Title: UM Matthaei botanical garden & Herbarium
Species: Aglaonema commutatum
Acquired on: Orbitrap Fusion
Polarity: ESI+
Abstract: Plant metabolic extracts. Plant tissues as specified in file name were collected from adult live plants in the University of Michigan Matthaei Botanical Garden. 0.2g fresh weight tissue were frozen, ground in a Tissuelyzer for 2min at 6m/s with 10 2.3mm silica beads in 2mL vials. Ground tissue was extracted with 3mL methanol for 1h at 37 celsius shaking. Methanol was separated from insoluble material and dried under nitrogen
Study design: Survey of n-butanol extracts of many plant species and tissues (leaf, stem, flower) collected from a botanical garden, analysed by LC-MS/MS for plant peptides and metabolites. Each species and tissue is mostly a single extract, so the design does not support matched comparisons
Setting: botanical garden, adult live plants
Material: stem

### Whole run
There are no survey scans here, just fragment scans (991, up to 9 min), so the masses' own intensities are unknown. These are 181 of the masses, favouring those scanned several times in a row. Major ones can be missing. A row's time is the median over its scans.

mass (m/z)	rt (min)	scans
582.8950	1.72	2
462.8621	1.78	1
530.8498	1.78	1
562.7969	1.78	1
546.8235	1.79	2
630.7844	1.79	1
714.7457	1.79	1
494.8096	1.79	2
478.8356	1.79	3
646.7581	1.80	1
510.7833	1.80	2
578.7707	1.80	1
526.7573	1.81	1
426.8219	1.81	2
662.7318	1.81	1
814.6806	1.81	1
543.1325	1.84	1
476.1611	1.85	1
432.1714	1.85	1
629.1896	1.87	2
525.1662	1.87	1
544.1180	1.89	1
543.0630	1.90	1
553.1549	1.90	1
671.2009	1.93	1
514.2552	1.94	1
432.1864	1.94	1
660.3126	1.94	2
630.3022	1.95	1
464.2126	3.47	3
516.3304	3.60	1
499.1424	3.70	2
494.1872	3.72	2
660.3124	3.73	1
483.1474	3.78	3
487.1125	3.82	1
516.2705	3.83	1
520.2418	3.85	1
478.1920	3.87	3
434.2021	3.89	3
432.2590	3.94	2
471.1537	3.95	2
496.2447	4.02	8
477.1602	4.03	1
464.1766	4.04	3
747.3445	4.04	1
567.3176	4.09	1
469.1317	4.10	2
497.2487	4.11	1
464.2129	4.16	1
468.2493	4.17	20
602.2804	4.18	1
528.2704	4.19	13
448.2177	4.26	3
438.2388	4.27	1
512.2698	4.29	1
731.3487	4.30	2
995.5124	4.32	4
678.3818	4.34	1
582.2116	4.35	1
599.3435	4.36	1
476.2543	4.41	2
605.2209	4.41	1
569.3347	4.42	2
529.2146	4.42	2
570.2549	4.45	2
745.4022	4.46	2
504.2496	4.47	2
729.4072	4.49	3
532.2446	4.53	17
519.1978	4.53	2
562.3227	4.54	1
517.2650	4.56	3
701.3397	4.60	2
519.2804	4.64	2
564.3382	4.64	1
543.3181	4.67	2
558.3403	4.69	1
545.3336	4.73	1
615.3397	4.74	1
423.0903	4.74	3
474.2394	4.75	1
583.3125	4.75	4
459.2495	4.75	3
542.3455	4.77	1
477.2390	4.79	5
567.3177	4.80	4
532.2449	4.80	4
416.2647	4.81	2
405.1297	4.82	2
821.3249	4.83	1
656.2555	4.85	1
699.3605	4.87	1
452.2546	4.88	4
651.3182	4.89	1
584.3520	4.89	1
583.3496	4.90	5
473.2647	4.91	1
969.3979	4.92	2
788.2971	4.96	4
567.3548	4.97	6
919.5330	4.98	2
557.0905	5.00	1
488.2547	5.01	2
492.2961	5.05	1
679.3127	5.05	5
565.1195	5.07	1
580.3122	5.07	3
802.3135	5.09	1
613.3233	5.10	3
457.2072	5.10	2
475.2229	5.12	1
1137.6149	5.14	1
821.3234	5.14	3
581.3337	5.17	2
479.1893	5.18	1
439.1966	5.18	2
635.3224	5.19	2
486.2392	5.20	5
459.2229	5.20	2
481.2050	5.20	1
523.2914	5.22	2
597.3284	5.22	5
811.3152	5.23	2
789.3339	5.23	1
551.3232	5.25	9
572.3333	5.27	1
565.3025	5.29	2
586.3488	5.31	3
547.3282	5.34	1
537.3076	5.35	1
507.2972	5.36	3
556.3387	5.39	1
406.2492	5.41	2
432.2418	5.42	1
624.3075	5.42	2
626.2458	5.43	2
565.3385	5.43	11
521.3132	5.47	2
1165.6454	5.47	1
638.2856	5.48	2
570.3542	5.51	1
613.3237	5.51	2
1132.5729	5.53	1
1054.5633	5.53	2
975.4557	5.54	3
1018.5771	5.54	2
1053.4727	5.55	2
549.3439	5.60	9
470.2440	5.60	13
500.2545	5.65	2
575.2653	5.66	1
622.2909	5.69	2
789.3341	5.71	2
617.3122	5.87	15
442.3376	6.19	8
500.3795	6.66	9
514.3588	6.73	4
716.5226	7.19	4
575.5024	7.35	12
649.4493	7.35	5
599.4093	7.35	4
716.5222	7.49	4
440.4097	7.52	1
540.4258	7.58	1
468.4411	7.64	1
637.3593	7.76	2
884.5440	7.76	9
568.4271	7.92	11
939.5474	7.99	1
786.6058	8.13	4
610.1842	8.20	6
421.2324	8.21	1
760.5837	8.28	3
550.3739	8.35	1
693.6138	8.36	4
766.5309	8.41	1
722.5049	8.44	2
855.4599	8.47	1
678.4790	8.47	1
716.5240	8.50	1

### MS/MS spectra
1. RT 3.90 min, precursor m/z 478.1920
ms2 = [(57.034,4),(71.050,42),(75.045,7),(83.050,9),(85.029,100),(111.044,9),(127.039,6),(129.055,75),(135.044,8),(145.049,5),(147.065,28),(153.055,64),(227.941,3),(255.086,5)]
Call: Level 2: C20H28O12 | [M+NH4]+ | COC(=O)c1ccccc1OC1OC(CO)C(O)C(O)C1OC1OC(C)C(O)C(O)C1O A positional isomer or stereoisomer could give the same spectrum. (Organooxygen compounds).
Assigned peaks: 57.034 = C3H5O+; 71.050 = C4H7O+; 75.045 = C3H7O2+; 83.050 = C5H7O+; 85.029 = C4H5O2+; 111.044 = C6H7O2+; 127.039 = C6H7O3+; 129.055 = C6H9O3+; 145.049 = C6H9O4+; 147.065 = C6H11O4+; 153.055 = C8H9O3+; 255.086 = C12H15O6+

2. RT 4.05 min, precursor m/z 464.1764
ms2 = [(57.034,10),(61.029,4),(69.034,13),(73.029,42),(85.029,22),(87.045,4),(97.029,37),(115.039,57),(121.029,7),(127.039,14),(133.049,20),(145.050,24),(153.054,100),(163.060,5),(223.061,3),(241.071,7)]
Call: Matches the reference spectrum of Gaultherin. Formula C19H26O12, ion [M+NH4]+, structure COC(=O)c1ccccc1OC1OC(COC2OCC(O)C(O)C2O)C(O)C(O)C1O. Stereochemistry is not determined.
Assigned peaks: 57.034 = C3H5O+; 61.029 = C2H5O2+; 69.034 = C4H5O+; 73.029 = C3H5O2+; 85.029 = C4H5O2+; 87.045 = C4H7O2+; 97.029 = C5H5O2+; 115.039 = C5H7O3+; 121.029 = C7H5O2+; 127.039 = C6H7O3+; 133.049 = C5H9O4+; 145.050 = C6H9O4+; 153.054 = C8H9O3+; 163.060 = C6H11O5+; 223.061 = C11H11O5+; 241.071 = C11H13O6+

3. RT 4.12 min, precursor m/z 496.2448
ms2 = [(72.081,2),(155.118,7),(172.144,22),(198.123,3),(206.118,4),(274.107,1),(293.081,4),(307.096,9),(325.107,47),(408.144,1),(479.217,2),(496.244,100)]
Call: Likely formula C27H33N3O6 ([M+H]+, ion C27H34N3O6+).
Assigned peaks: 155.118 = C8H15N2O+; 172.144 = C8H18N3O+; 198.123 = C9H16N3O2+; 206.118 = C12H16NO2+; 293.081 = C18H13O4+; 307.096 = C19H15O4+; 325.107 = C19H17O5+; 479.217 = C27H31N2O6+ (NH3 lost); 496.244 = C27H34N3O6+ (precursor)
Chance of each structure for C27H33N3O6 [M+H]+: COc1cc2cc(OC)c1C=CC(=O)NCCCCNCCCNC(=O)C=Cc1ccc(O)c(c1)O2 (15%); COc1ccc2cc1Oc1cc(cc(OC)c1O)C=CC(=O)NCCCCNCCCNC(=O)C=C2 (13%); COc1c2ccc(c1OC)Oc1cc(ccc1O)C=CC(=O)NCCCNCCCCNC(=O)C=C2 (4%); something else (68%)

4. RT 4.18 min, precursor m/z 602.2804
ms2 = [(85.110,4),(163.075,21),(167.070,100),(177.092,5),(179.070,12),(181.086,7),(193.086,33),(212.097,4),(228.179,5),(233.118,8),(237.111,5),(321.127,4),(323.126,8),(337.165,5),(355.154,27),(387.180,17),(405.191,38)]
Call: [M+NH4]+ of C28H40O13; a weak lead is COc1cc(CC(CO)C(COC2OC(CO)C(O)C(O)C2O)Cc2cc(OC)c(O)c(OC)c2)cc(OC)c1O or something close to it. Class: Lignan glycosides.
Assigned peaks: 163.075 = C10H11O2+; 167.070 = C9H11O3+; 177.092 = C11H13O2+; 179.070 = C10H11O3+; 181.086 = C10H13O3+; 193.086 = C11H13O3+; 233.118 = C14H17O3+; 321.127 = C24H17O+; 323.126 = C20H19O4+; 337.165 = C18H25O6+; 405.191 = C22H29O7+
Chance of each structure for C28H40O13 [M+NH4]+: COc1cc(CC(CO)C(COC2OC(CO)C(O)C(O)C2O)Cc2cc(OC)c(O)c(OC)c2)cc(OC)c1O (23%); COCC(Cc1cc(OC)c(O)c(OC)c1)C(COC1OC(CO)C(O)C(O)C1O)Cc1cc(O)c(O)c(OC)c1 (4%); COc1cc(CC(CO)C(CO)Cc2cc(OC)c(OC3OC(CO)C(O)C(O)C3O)c(OC)c2)cc(OC)c1O (3%); something else (70%)

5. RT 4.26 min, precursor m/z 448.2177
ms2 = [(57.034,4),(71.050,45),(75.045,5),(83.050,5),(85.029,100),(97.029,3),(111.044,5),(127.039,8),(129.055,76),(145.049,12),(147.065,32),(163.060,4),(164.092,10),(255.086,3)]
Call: [M+NH4]+ of C20H30O10; a weak lead is CC1OC(OC2C(O)C(CO)OC(OCCc3ccccc3)C2O)C(O)C(O)C1O or something close to it. Class: Organooxygen compounds.
Assigned peaks: 71.050 = C4H7O+; 75.045 = C3H7O2+; 83.050 = C5H7O+; 85.029 = C4H5O2+; 111.044 = C6H7O2+; 127.039 = C6H7O3+; 129.055 = C6H9O3+; 145.049 = C6H9O4+; 147.065 = C6H11O4+; 164.092 = C6H14NO4+

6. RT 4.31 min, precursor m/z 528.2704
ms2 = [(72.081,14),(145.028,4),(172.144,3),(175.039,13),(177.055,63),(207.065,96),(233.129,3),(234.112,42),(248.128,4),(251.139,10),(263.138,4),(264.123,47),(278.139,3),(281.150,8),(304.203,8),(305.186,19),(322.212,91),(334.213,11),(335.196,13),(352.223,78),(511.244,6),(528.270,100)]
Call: [M+H]+ of C28H37N3O7; a weak lead is COc1cc(C=CC(=O)N(CCCCN)CCCNC(=O)C=Cc2cc(OC)c(O)c(OC)c2)ccc1O or something close to it.
Assigned peaks: 72.081 = C4H10N+; 145.028 = C9H5O2+; 175.039 = C10H7O3+; 177.055 = C10H9O3+; 207.065 = C11H11O4+; 234.112 = C13H16NO3+; 251.139 = C13H19N2O3+; 264.123 = C14H18NO4+; 281.150 = C14H21N2O4+; 304.203 = C17H26N3O2+; 305.186 = C17H25N2O3+; 322.212 = C17H28N3O3+; 334.213 = C18H28N3O3+; 335.196 = C18H27N2O4+; 352.223 = C18H30N3O4+; 511.244 = C28H35N2O7+ (NH3 lost); 528.270 = C28H38N3O7+ (precursor)
Chance of each structure for C28H37N3O7 [M+H]+: COc1cc(C=CC(=O)N(CCCCN)CCCNC(=O)C=Cc2cc(OC)c(O)c(OC)c2)ccc1O (24%); COc1cc(C=CC(=O)NCCCCNCCCNC(=O)C=Cc2cc(OC)c(O)c(OC)c2)ccc1O (14%); COc1cc(C=CC(=O)NCCCCN(CCCN)C(=O)C=Cc2cc(OC)c(O)c(OC)c2)ccc1O (9%); COc1cc(C=CC(=O)NCCCNCCCCNC(=O)C=Cc2cc(OC)c(O)c(OC)c2)ccc1O (6%); COc1cc(C=CC(=O)NCCCN(CCCCN)C(=O)C=Cc2cc(OC)c(O)c(OC)c2)ccc1O (6%); something else (41%)

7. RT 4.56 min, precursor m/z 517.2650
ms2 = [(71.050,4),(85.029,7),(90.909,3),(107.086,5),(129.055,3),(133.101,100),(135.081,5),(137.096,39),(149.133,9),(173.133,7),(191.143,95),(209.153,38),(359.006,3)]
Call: [M+H]+ of C25H40O11; a weak lead is Gusanlungionoside A, CC1=CC(=O)CC(C)(C)C1C=CC(C)OC1OC(CO)C(O)C(O)C1OC1OC(C)C(O)C(O)C1O or something close to it. Class: Fatty Acyls.
Assigned peaks: 71.050 = C4H7O+; 85.029 = C4H5O2+; 107.086 = C8H11+; 133.101 = C10H13+; 135.081 = C9H11O+; 137.096 = C9H13O+; 149.133 = C11H17+; 173.133 = C13H17+; 191.143 = C13H19O+; 209.153 = C13H21O2+
Chance of each structure for C25H40O11 [M+H]+: Gusanlungionoside A, CC1=CC(=O)CC(C)(C)C1C=CC(C)OC1OC(CO)C(O)C(O)C1OC1OC(C)C(O)C(O)C1O (6%); Eriojaposide B, CC1=CC(=O)CC(C)(C)C1C=CC(C)OC1OC(COC2OC(C)C(O)C(O)C2O)C(O)C(O)C1O (4%); something else (90%)

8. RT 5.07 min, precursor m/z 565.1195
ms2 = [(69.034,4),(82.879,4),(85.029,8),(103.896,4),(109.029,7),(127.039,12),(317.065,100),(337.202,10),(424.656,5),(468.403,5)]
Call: Likely Isorhamnetin 3-(6''-malonylglucoside), COc1cc(-c2oc3cc(O)cc(O)c3c(=O)c2OC2OC(COC(=O)CC(=O)O)C(O)C(O)C2O)ccc1O or a close isomer (C25H24O15, [M+H]+).
Assigned peaks: 69.034 = C4H5O+; 85.029 = C4H5O2+; 109.029 = C6H5O2+; 127.039 = C6H7O3+; 317.065 = C16H13O7+
Chance of each structure for C25H24O15 [M+H]+: Isorhamnetin 3-(6''-malonylglucoside), COc1cc(-c2oc3cc(O)cc(O)c3c(=O)c2OC2OC(COC(=O)CC(=O)O)C(O)C(O)C2O)ccc1O (35%); something else (65%)

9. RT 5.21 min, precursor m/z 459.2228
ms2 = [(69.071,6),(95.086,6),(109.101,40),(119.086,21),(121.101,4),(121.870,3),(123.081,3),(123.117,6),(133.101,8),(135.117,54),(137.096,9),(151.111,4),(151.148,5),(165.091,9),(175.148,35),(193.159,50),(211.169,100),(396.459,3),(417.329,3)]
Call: [M+H]+ of C22H34O10; a weak lead is CC1=CC(=O)CC(C)(C)C1CCC(C)OC1OC(COC(=O)CC(=O)O)C(O)C(O)C1O or something close to it. Class: Fatty Acyls.
Assigned peaks: 69.071 = C5H9+; 95.086 = C7H11+; 109.101 = C8H13+; 119.086 = C9H11+; 121.101 = C9H13+; 123.117 = C9H15+; 133.101 = C10H13+; 135.117 = C10H15+; 137.096 = C9H13O+; 151.148 = C11H19+; 165.091 = C10H13O2+; 175.148 = C13H19+; 193.159 = C13H21O+; 211.169 = C13H23O2+

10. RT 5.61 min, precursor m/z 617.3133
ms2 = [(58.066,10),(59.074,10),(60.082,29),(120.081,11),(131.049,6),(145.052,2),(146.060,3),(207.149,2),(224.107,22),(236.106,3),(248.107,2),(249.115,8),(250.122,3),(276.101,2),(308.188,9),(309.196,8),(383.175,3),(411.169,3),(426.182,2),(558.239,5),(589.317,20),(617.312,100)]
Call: Likely formula C38H41N4O4 ([M]+, ion C38H41N4O4+).
Assigned peaks: 58.066 = C3H8N+; 60.082 = C3H10N+; 120.081 = C8H10N+; 131.049 = C9H7O+; 146.060 = C9H8NO+; 207.149 = C12H19N2O+; 224.107 = C15H14NO+; 236.106 = C16H14NO+; 248.107 = C17H14NO+; 249.115 = C15H13N4+; 250.122 = C17H16NO+; 276.101 = C18H14NO2+; 308.188 = C20H24N2O+•; 309.196 = C20H25N2O+; 383.175 = C25H23N2O2+; 411.169 = C26H23N2O3+; 426.182 = C26H24N3O3+; 558.239 = C35H32N3O4+ (C3H9N lost); 589.317 = C37H41N4O3+ (CO lost); 617.312 = C38H41N4O4+ (precursor)
Chance of each structure for C38H41N4O4 [M]+: C[N+](C)(C)C(Cc1ccccc1)C(=O)NC1C(O)=NC(Cc2ccccc2)C(O)=NC=Cc2ccc(cc2)OC1c1ccccc1 (in silico) (10%); something else (90%)

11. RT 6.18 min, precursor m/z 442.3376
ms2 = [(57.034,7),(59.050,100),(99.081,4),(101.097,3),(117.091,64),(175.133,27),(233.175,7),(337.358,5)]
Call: [M+NH4]+ of C21H44O8, probably PPG (7), CC(O)COC(C)COC(C)COC(C)COC(C)COC(C)COC(C)CO. Class: Organooxygen compounds.
Assigned peaks: 57.034 = C3H5O+; 59.050 = C3H7O+; 117.091 = C6H13O2+; 175.133 = C9H19O3+; 233.175 = C12H25O4+
Chance of each structure for C21H44O8 [M+NH4]+: PPG (7), CC(O)COC(C)COC(C)COC(C)COC(C)COC(C)COC(C)CO (86%); CC(O)COCC(C)OCC(C)OCC(C)OCC(C)OCC(C)OCC(C)O (3%); something else (11%)

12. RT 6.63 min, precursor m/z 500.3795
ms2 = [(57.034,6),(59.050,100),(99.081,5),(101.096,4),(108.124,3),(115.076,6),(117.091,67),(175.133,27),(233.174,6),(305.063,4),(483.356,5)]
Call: [M+NH4]+ of C24H50O9, probably PPG (8), CC(O)COC(C)COC(C)COC(C)COC(C)COC(C)COC(C)COC(C)CO. Class: Organooxygen compounds.
Assigned peaks: 57.034 = C3H5O+; 59.050 = C3H7O+; 99.081 = C6H11O+; 115.076 = C6H11O2+; 117.091 = C6H13O2+; 175.133 = C9H19O3+; 233.174 = C12H25O4+
Chance of each structure for C24H50O9 [M+NH4]+: PPG (8), CC(O)COC(C)COC(C)COC(C)COC(C)COC(C)COC(C)COC(C)CO (72%); CC(O)COC(C)COC(C)COC(C)COCC(C)OCC(C)OCC(C)OCC(C)O (6%); something else (22%)

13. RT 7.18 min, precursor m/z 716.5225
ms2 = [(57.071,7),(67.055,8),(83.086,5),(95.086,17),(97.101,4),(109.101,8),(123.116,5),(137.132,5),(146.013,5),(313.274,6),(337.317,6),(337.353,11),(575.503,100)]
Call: phosphatidylethanolamine; PE 34:2; C39H74NO8P; [M+H]+.
Assigned peaks: 57.071 = C4H9+; 67.055 = C5H7+; 83.086 = C6H11+; 95.086 = C7H11+; 97.101 = C7H13+; 109.101 = C8H13+; 123.116 = C9H15+; 137.132 = C10H17+; 313.274 = C19H37O3+; 575.503 = C37H67O4+

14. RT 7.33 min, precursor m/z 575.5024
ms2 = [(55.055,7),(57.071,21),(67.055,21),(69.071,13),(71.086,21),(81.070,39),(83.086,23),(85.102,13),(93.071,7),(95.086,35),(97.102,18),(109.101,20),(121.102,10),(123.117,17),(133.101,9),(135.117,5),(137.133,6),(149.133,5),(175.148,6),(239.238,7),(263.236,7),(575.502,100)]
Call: Likely formula C37H68O5 ([M+H-H2O]+, ion C37H67O4+).
Assigned peaks: 55.055 = C4H7+; 57.071 = C4H9+; 67.055 = C5H7+; 69.071 = C5H9+; 71.086 = C5H11+; 81.070 = C6H9+; 83.086 = C6H11+; 85.102 = C6H13+; 93.071 = C7H9+; 95.086 = C7H11+; 97.102 = C7H13+; 109.101 = C8H13+; 121.102 = C9H13+; 123.117 = C9H15+; 133.101 = C10H13+; 135.117 = C10H15+; 137.133 = C10H17+; 149.133 = C11H17+; 175.148 = C13H19+; 239.238 = C16H31O+; 263.236 = C18H31O+; 575.502 = C37H67O4+ (precursor)

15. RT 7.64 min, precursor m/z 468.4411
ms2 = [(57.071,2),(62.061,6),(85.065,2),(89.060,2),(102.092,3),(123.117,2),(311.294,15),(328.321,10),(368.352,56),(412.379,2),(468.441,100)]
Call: Likely CCCCCCCCCCCCCCCCCC(=O)OCCN1C(C)(C)CC(O)CC1(C)C or a close isomer (C29H57NO3, [M+H]+). Class: Fatty Acyls.
Assigned peaks: 62.061 = C2H8NO+; 102.092 = C5H12NO+; 311.294 = C20H39O2+; 328.321 = C20H42NO2+; 368.352 = C23H46NO2+; 468.441 = C29H58NO3+ (precursor)

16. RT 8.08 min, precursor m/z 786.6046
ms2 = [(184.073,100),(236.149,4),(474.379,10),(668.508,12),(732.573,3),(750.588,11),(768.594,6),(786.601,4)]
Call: [M+H]+ of PC 36:2, C44H84NO8P (rule-based lipid annotation).
Assigned peaks: 184.073 = C5H15NO4P+; 236.149 = C10H22NO5+; 768.594 = C44H83NO7P+ (H2O lost); 786.601 = C44H85NO8P+ (precursor)

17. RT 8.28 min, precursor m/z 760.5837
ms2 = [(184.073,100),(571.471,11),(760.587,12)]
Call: Fragments are those of a phosphatidylcholine. Mass fits PC 34:1, C42H82NO8P, as [M+H]+. Sum composition; the individual chains are not resolved.
Assigned peaks: 184.073 = C5H15NO4P+; 760.587 = C42H83NO8P+ (precursor)

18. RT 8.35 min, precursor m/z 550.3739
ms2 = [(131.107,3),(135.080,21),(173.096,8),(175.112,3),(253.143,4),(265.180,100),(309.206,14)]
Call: Tentatively CCCCOCCOCC(O)COc1ccc(C(C)(C)c2ccc(OCC(O)COCCCC)cc2)cc1 (C31H48O7, [M+NH4]+). Class: Benzene and substituted derivatives.
Assigned peaks: 135.080 = C9H11O+; 173.096 = C12H13O+; 265.180 = C16H25O3+; 309.206 = C18H29O4+
Chance of each structure for C31H48O7 [M+NH4]+: CCCCOCCOCC(O)COc1ccc(C(C)(C)c2ccc(OCC(O)COCCCC)cc2)cc1 (65%); CC(C)COCCOCC(O)COc1ccc(C(C)(C)c2ccc(OCC(O)COCC(C)C)cc2)cc1 (in silico) (3%); something else (32%)

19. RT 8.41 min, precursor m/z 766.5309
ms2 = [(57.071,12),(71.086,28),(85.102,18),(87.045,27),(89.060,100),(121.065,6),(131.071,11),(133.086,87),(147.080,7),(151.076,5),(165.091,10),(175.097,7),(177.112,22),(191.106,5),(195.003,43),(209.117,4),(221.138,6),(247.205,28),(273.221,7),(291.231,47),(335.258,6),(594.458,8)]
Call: [M+NH4]+ of C39H72O13; a weak lead is CCCCCCCCCc1ccc(OCCOCCOCCOCCOCCOCCOCCOCCOCCOCCOCCOCCO)cc1 or something close to it.
Assigned peaks: 57.071 = C4H9+; 71.086 = C5H11+; 85.102 = C6H13+; 87.045 = C4H7O2+; 89.060 = C4H9O2+; 121.065 = C8H9O+; 131.071 = C6H11O3+; 133.086 = C6H13O3+; 147.080 = C10H11O+; 151.076 = C9H11O2+; 165.091 = C10H13O2+; 175.097 = C8H15O4+; 177.112 = C8H17O4+; 191.106 = C12H15O2+; 209.117 = C12H17O3+; 221.138 = C10H21O5+; 247.205 = C17H27O+; 273.221 = C19H29O+; 291.231 = C19H31O2+; 335.258 = C21H35O3+; 594.458 = C31H64NO9+
Chance of each structure for C39H72O13 [M+NH4]+: CCCCCCCCCc1ccc(OCCOCCOCCOCCOCCOCCOCCOCCOCCOCCOCCOCCO)cc1 (33%); CCCCCCC(C)(C)c1ccc(OCCOCCOCCOCCOCCOCCOCCOCCOCCOCCOCCOCCO)cc1 (4%); something else (63%)

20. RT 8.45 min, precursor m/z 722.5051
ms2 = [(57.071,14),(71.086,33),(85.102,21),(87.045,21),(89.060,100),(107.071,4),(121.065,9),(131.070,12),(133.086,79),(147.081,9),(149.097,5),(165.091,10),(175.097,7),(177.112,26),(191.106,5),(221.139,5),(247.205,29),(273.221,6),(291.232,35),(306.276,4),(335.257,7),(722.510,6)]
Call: [M+NH4]+ of C37H68O12; a weak lead is CCCCCCCCCc1ccc(OCCOCCOCCOCCOCCOCCOCCOCCOCCOCCOCCO)cc1 or something close to it. Class: Phenol ethers.
Assigned peaks: 57.071 = C4H9+; 71.086 = C5H11+; 85.102 = C6H13+; 87.045 = C4H7O2+; 89.060 = C4H9O2+; 107.071 = C4H11O3+; 121.065 = C8H9O+; 131.070 = C6H11O3+; 133.086 = C6H13O3+; 147.081 = C10H11O+; 149.097 = C10H13O+; 165.091 = C10H13O2+; 175.097 = C8H15O4+; 177.112 = C8H17O4+; 191.106 = C12H15O2+; 221.139 = C10H21O5+; 247.205 = C17H27O+; 273.221 = C19H29O+; 291.232 = C19H31O2+; 335.257 = C21H35O3+; 722.510 = C37H72NO12+ (precursor)
Chance of each structure for C37H68O12 [M+NH4]+: CCCCCCCCCc1ccc(OCCOCCOCCOCCOCCOCCOCCOCCOCCOCCOCCO)cc1 (37%); CCCCCCC(C)(C)c1ccc(OCCOCCOCCOCCOCCOCCOCCOCCOCCOCCOCCO)cc1 (11%); CCC(C)CCC(CC)c1ccc(OCCOCCOCCOCCOCCOCCOCCOCCOCCOCCOCCO)cc1 (6%); something else (46%)

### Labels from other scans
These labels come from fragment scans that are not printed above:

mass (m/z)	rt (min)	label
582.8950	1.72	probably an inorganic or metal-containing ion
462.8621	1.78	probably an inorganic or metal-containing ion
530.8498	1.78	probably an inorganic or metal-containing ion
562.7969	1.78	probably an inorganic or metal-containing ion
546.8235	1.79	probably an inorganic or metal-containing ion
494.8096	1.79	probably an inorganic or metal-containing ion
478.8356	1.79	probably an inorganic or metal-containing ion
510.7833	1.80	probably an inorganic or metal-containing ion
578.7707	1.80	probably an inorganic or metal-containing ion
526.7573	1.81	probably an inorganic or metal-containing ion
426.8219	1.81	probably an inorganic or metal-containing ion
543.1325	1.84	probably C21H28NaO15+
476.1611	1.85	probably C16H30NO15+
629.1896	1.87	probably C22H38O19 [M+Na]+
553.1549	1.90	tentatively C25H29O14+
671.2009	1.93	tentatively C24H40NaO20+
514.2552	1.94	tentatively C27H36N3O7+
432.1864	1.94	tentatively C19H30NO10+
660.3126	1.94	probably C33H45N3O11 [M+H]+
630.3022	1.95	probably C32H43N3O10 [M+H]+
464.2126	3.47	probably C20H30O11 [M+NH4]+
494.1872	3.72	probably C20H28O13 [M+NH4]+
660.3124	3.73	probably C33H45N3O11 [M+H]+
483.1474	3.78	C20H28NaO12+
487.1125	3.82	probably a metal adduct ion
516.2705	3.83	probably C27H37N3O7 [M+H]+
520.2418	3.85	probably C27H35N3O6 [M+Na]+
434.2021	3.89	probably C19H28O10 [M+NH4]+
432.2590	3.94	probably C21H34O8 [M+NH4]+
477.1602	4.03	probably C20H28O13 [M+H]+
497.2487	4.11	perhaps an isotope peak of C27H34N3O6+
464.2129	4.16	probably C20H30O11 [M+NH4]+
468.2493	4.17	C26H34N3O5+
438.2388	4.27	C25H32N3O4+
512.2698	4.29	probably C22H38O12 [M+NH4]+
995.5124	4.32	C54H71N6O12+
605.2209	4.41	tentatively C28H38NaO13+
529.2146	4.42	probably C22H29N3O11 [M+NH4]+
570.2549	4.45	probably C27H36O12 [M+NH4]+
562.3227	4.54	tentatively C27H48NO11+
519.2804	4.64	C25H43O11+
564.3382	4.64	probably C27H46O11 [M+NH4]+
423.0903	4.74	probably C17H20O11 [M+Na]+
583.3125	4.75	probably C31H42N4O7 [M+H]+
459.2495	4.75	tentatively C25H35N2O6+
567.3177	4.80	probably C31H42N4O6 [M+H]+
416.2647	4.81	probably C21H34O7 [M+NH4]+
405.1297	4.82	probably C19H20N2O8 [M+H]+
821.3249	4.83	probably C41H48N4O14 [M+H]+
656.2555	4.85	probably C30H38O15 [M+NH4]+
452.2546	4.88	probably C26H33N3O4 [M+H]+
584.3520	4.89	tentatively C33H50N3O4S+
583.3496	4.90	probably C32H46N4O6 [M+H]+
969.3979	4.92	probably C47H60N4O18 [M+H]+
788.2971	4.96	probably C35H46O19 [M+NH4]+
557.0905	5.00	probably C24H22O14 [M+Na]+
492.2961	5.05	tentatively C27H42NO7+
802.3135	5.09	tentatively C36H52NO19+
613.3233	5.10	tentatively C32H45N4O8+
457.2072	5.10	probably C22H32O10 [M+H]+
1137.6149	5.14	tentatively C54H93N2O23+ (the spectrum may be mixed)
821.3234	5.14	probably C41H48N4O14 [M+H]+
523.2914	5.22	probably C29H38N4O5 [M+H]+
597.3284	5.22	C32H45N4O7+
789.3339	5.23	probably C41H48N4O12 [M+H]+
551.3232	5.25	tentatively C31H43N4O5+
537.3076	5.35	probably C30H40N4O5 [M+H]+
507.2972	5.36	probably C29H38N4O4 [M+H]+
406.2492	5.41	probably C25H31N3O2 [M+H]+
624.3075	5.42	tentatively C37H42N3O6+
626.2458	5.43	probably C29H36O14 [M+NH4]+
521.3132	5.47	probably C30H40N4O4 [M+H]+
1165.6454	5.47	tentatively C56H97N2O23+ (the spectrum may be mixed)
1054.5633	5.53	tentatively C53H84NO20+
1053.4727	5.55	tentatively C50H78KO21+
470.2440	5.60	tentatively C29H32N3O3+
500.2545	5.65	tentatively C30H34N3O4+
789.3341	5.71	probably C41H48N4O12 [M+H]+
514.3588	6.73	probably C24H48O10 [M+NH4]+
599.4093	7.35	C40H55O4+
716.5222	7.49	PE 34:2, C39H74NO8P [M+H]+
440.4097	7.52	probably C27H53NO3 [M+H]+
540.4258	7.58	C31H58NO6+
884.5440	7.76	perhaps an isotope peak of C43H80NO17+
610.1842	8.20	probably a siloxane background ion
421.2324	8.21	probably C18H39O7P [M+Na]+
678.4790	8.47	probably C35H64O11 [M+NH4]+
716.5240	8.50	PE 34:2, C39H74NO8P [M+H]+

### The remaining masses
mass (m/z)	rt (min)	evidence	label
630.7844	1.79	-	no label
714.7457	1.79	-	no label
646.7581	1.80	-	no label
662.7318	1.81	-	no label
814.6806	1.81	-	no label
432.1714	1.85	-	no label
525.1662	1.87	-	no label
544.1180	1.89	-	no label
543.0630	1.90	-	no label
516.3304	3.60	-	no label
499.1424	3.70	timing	probably [M+Na]+ of the molecule that gives 494.1872 (C20H28O13)
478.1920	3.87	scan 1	putatively COC(=O)c1ccccc1OC1OC(CO)C(O)C(O)C1OC1OC(C)C(O)C(O)C1O or an isomer, C20H28O12 [M+NH4]+
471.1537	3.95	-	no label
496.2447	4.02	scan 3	probably C27H33N3O6 [M+H]+
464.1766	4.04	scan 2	putatively Gaultherin or an isomer, C19H26O12 [M+NH4]+
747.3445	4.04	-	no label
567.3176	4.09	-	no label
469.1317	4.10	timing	probably [M+Na]+ of the molecule that gives 464.1766 (putatively Gaultherin or an isomer)
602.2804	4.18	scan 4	tentatively COc1cc(CC(CO)C(COC2OC(CO)C(O)C(O)C2O)Cc2cc(OC)c(O)c(OC)c2)cc(OC)c1O or an isomer, C28H40O13 [M+NH4]+
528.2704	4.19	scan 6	tentatively COc1cc(C=CC(=O)N(CCCCN)CCCNC(=O)C=Cc2cc(OC)c(O)c(OC)c2)ccc1O or an isomer, C28H37N3O7 [M+H]+
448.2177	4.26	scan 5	tentatively CC1OC(OC2C(O)C(CO)OC(OCCc3ccccc3)C2O)C(O)C(O)C1O or an isomer, C20H30O10 [M+NH4]+
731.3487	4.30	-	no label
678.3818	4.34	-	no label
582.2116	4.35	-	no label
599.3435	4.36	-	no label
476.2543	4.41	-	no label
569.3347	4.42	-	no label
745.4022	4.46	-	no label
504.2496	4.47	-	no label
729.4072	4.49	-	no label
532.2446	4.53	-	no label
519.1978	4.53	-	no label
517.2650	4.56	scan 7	tentatively Gusanlungionoside A or an isomer, C25H40O11 [M+H]+
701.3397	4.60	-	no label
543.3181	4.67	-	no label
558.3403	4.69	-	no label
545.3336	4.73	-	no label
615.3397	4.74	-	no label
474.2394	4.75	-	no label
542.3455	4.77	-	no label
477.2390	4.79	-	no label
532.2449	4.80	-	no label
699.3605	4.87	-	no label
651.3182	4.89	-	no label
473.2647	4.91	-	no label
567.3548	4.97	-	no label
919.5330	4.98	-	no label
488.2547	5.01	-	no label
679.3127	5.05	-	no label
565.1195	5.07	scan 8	likely Isorhamnetin 3-(6''-malonylglucoside) or an isomer, C25H24O15 [M+H]+
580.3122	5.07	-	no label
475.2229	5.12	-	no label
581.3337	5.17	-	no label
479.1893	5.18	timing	probably [M+Na]+ of the molecule that gives 457.2072 (C22H32O10)
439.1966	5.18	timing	probably [M+H-H2O]+ of the molecule that gives 457.2072 (C22H32O10)
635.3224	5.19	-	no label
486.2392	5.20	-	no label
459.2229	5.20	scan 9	tentatively CC1=CC(=O)CC(C)(C)C1CCC(C)OC1OC(COC(=O)CC(=O)O)C(O)C(O)C1O or an isomer, C22H34O10 [M+H]+
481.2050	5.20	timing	probably [M+Na]+ of the molecule that gives 459.2229 (C22H34O10)
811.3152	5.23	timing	probably [M+Na]+ of the molecule that gives 789.3339 (C41H48N4O12)
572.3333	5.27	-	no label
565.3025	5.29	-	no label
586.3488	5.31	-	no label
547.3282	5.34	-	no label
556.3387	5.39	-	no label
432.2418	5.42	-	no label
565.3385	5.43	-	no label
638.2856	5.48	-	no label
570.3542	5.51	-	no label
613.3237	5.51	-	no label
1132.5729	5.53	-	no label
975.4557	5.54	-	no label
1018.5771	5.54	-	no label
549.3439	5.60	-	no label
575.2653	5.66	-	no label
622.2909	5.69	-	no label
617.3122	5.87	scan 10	probably C38H41N4O4 [M]+
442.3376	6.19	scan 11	likely PPG (7), C21H44O8 [M+NH4]+, usually a lab contaminant
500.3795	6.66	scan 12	likely PPG (8), C24H50O9 [M+NH4]+, usually a lab contaminant
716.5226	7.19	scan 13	PE 34:2, C39H74NO8P [M+H]+
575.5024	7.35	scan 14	probably C37H68O5 [M+H-H2O]+
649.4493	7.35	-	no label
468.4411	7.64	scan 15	likely CCCCCCCCCCCCCCCCCC(=O)OCCN1C(C)(C)CC(O)CC1(C)C or an isomer, C29H57NO3 [M+H]+, usually a lab contaminant
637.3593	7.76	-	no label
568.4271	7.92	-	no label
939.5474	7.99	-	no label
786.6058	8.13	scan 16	PC 36:2, C44H84NO8P [M+H]+
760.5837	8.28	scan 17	PC 34:1, C42H82NO8P [M+H]+
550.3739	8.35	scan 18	tentatively CCCCOCCOCC(O)COc1ccc(C(C)(C)c2ccc(OCC(O)COCCCC)cc2)cc1, C31H48O7 [M+NH4]+, usually a lab contaminant
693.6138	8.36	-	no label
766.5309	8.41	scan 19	tentatively CCCCCCCCCc1ccc(OCCOCCOCCOCCOCCOCCOCCOCCOCCOCCOCCOCCO)cc1 or an isomer, C39H72O13 [M+NH4]+, usually a lab contaminant
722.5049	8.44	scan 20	tentatively CCCCCCCCCc1ccc(OCCOCCOCCOCCOCCOCCOCCOCCOCCOCCOCCO)cc1 or an isomer, C37H68O12 [M+NH4]+, usually a lab contaminant
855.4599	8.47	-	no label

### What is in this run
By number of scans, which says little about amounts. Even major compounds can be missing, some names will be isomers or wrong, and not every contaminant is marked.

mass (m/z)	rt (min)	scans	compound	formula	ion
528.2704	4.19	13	tentatively COc1cc(C=CC(=O)N(CCCCN)CCCNC(=O)C=Cc2cc(OC)c(O)c(OC)c2)ccc1O or an isomer	C28H37N3O7	[M+H]+
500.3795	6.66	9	likely PPG (8), usually a lab contaminant	C24H50O9	[M+NH4]+
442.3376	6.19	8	likely PPG (7), usually a lab contaminant	C21H44O8	[M+NH4]+
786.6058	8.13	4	PC 36:2	C44H84NO8P	[M+H]+
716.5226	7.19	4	PE 34:2	C39H74NO8P	[M+H]+
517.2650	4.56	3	tentatively Gusanlungionoside A or an isomer	C25H40O11	[M+H]+
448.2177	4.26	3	tentatively CC1OC(OC2C(O)C(CO)OC(OCCc3ccccc3)C2O)C(O)C(O)C1O or an isomer	C20H30O10	[M+NH4]+
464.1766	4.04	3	putatively Gaultherin or an isomer	C19H26O12	[M+NH4]+
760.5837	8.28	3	PC 34:1	C42H82NO8P	[M+H]+
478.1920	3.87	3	putatively COC(=O)c1ccccc1OC1OC(CO)C(O)C(O)C1OC1OC(C)C(O)C(O)C1O or an isomer	C20H28O12	[M+NH4]+
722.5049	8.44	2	tentatively CCCCCCCCCc1ccc(OCCOCCOCCOCCOCCOCCOCCOCCOCCOCCOCCO)cc1 or an isomer, usually a lab contaminant	C37H68O12	[M+NH4]+
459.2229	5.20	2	tentatively CC1=CC(=O)CC(C)(C)C1CCC(C)OC1OC(COC(=O)CC(=O)O)C(O)C(O)C1O or an isomer	C22H34O10	[M+H]+
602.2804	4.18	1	tentatively COc1cc(CC(CO)C(COC2OC(CO)C(O)C(O)C2O)Cc2cc(OC)c(O)c(OC)c2)cc(OC)c1O or an isomer	C28H40O13	[M+NH4]+
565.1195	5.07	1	likely Isorhamnetin 3-(6''-malonylglucoside) or an isomer	C25H24O15	[M+H]+
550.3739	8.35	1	tentatively CCCCOCCOCC(O)COc1ccc(C(C)(C)c2ccc(OCC(O)COCCCC)cc2)cc1, usually a lab contaminant	C31H48O7	[M+NH4]+
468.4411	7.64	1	likely CCCCCCCCCCCCCCCCCC(=O)OCCN1C(C)(C)CC(O)CC1(C)C or an isomer, usually a lab contaminant	C29H57NO3	[M+H]+
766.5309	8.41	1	tentatively CCCCCCCCCc1ccc(OCCOCCOCCOCCOCCOCCOCCOCCOCCOCCOCCOCCO)cc1 or an isomer, usually a lab contaminant	C39H72O13	[M+NH4]+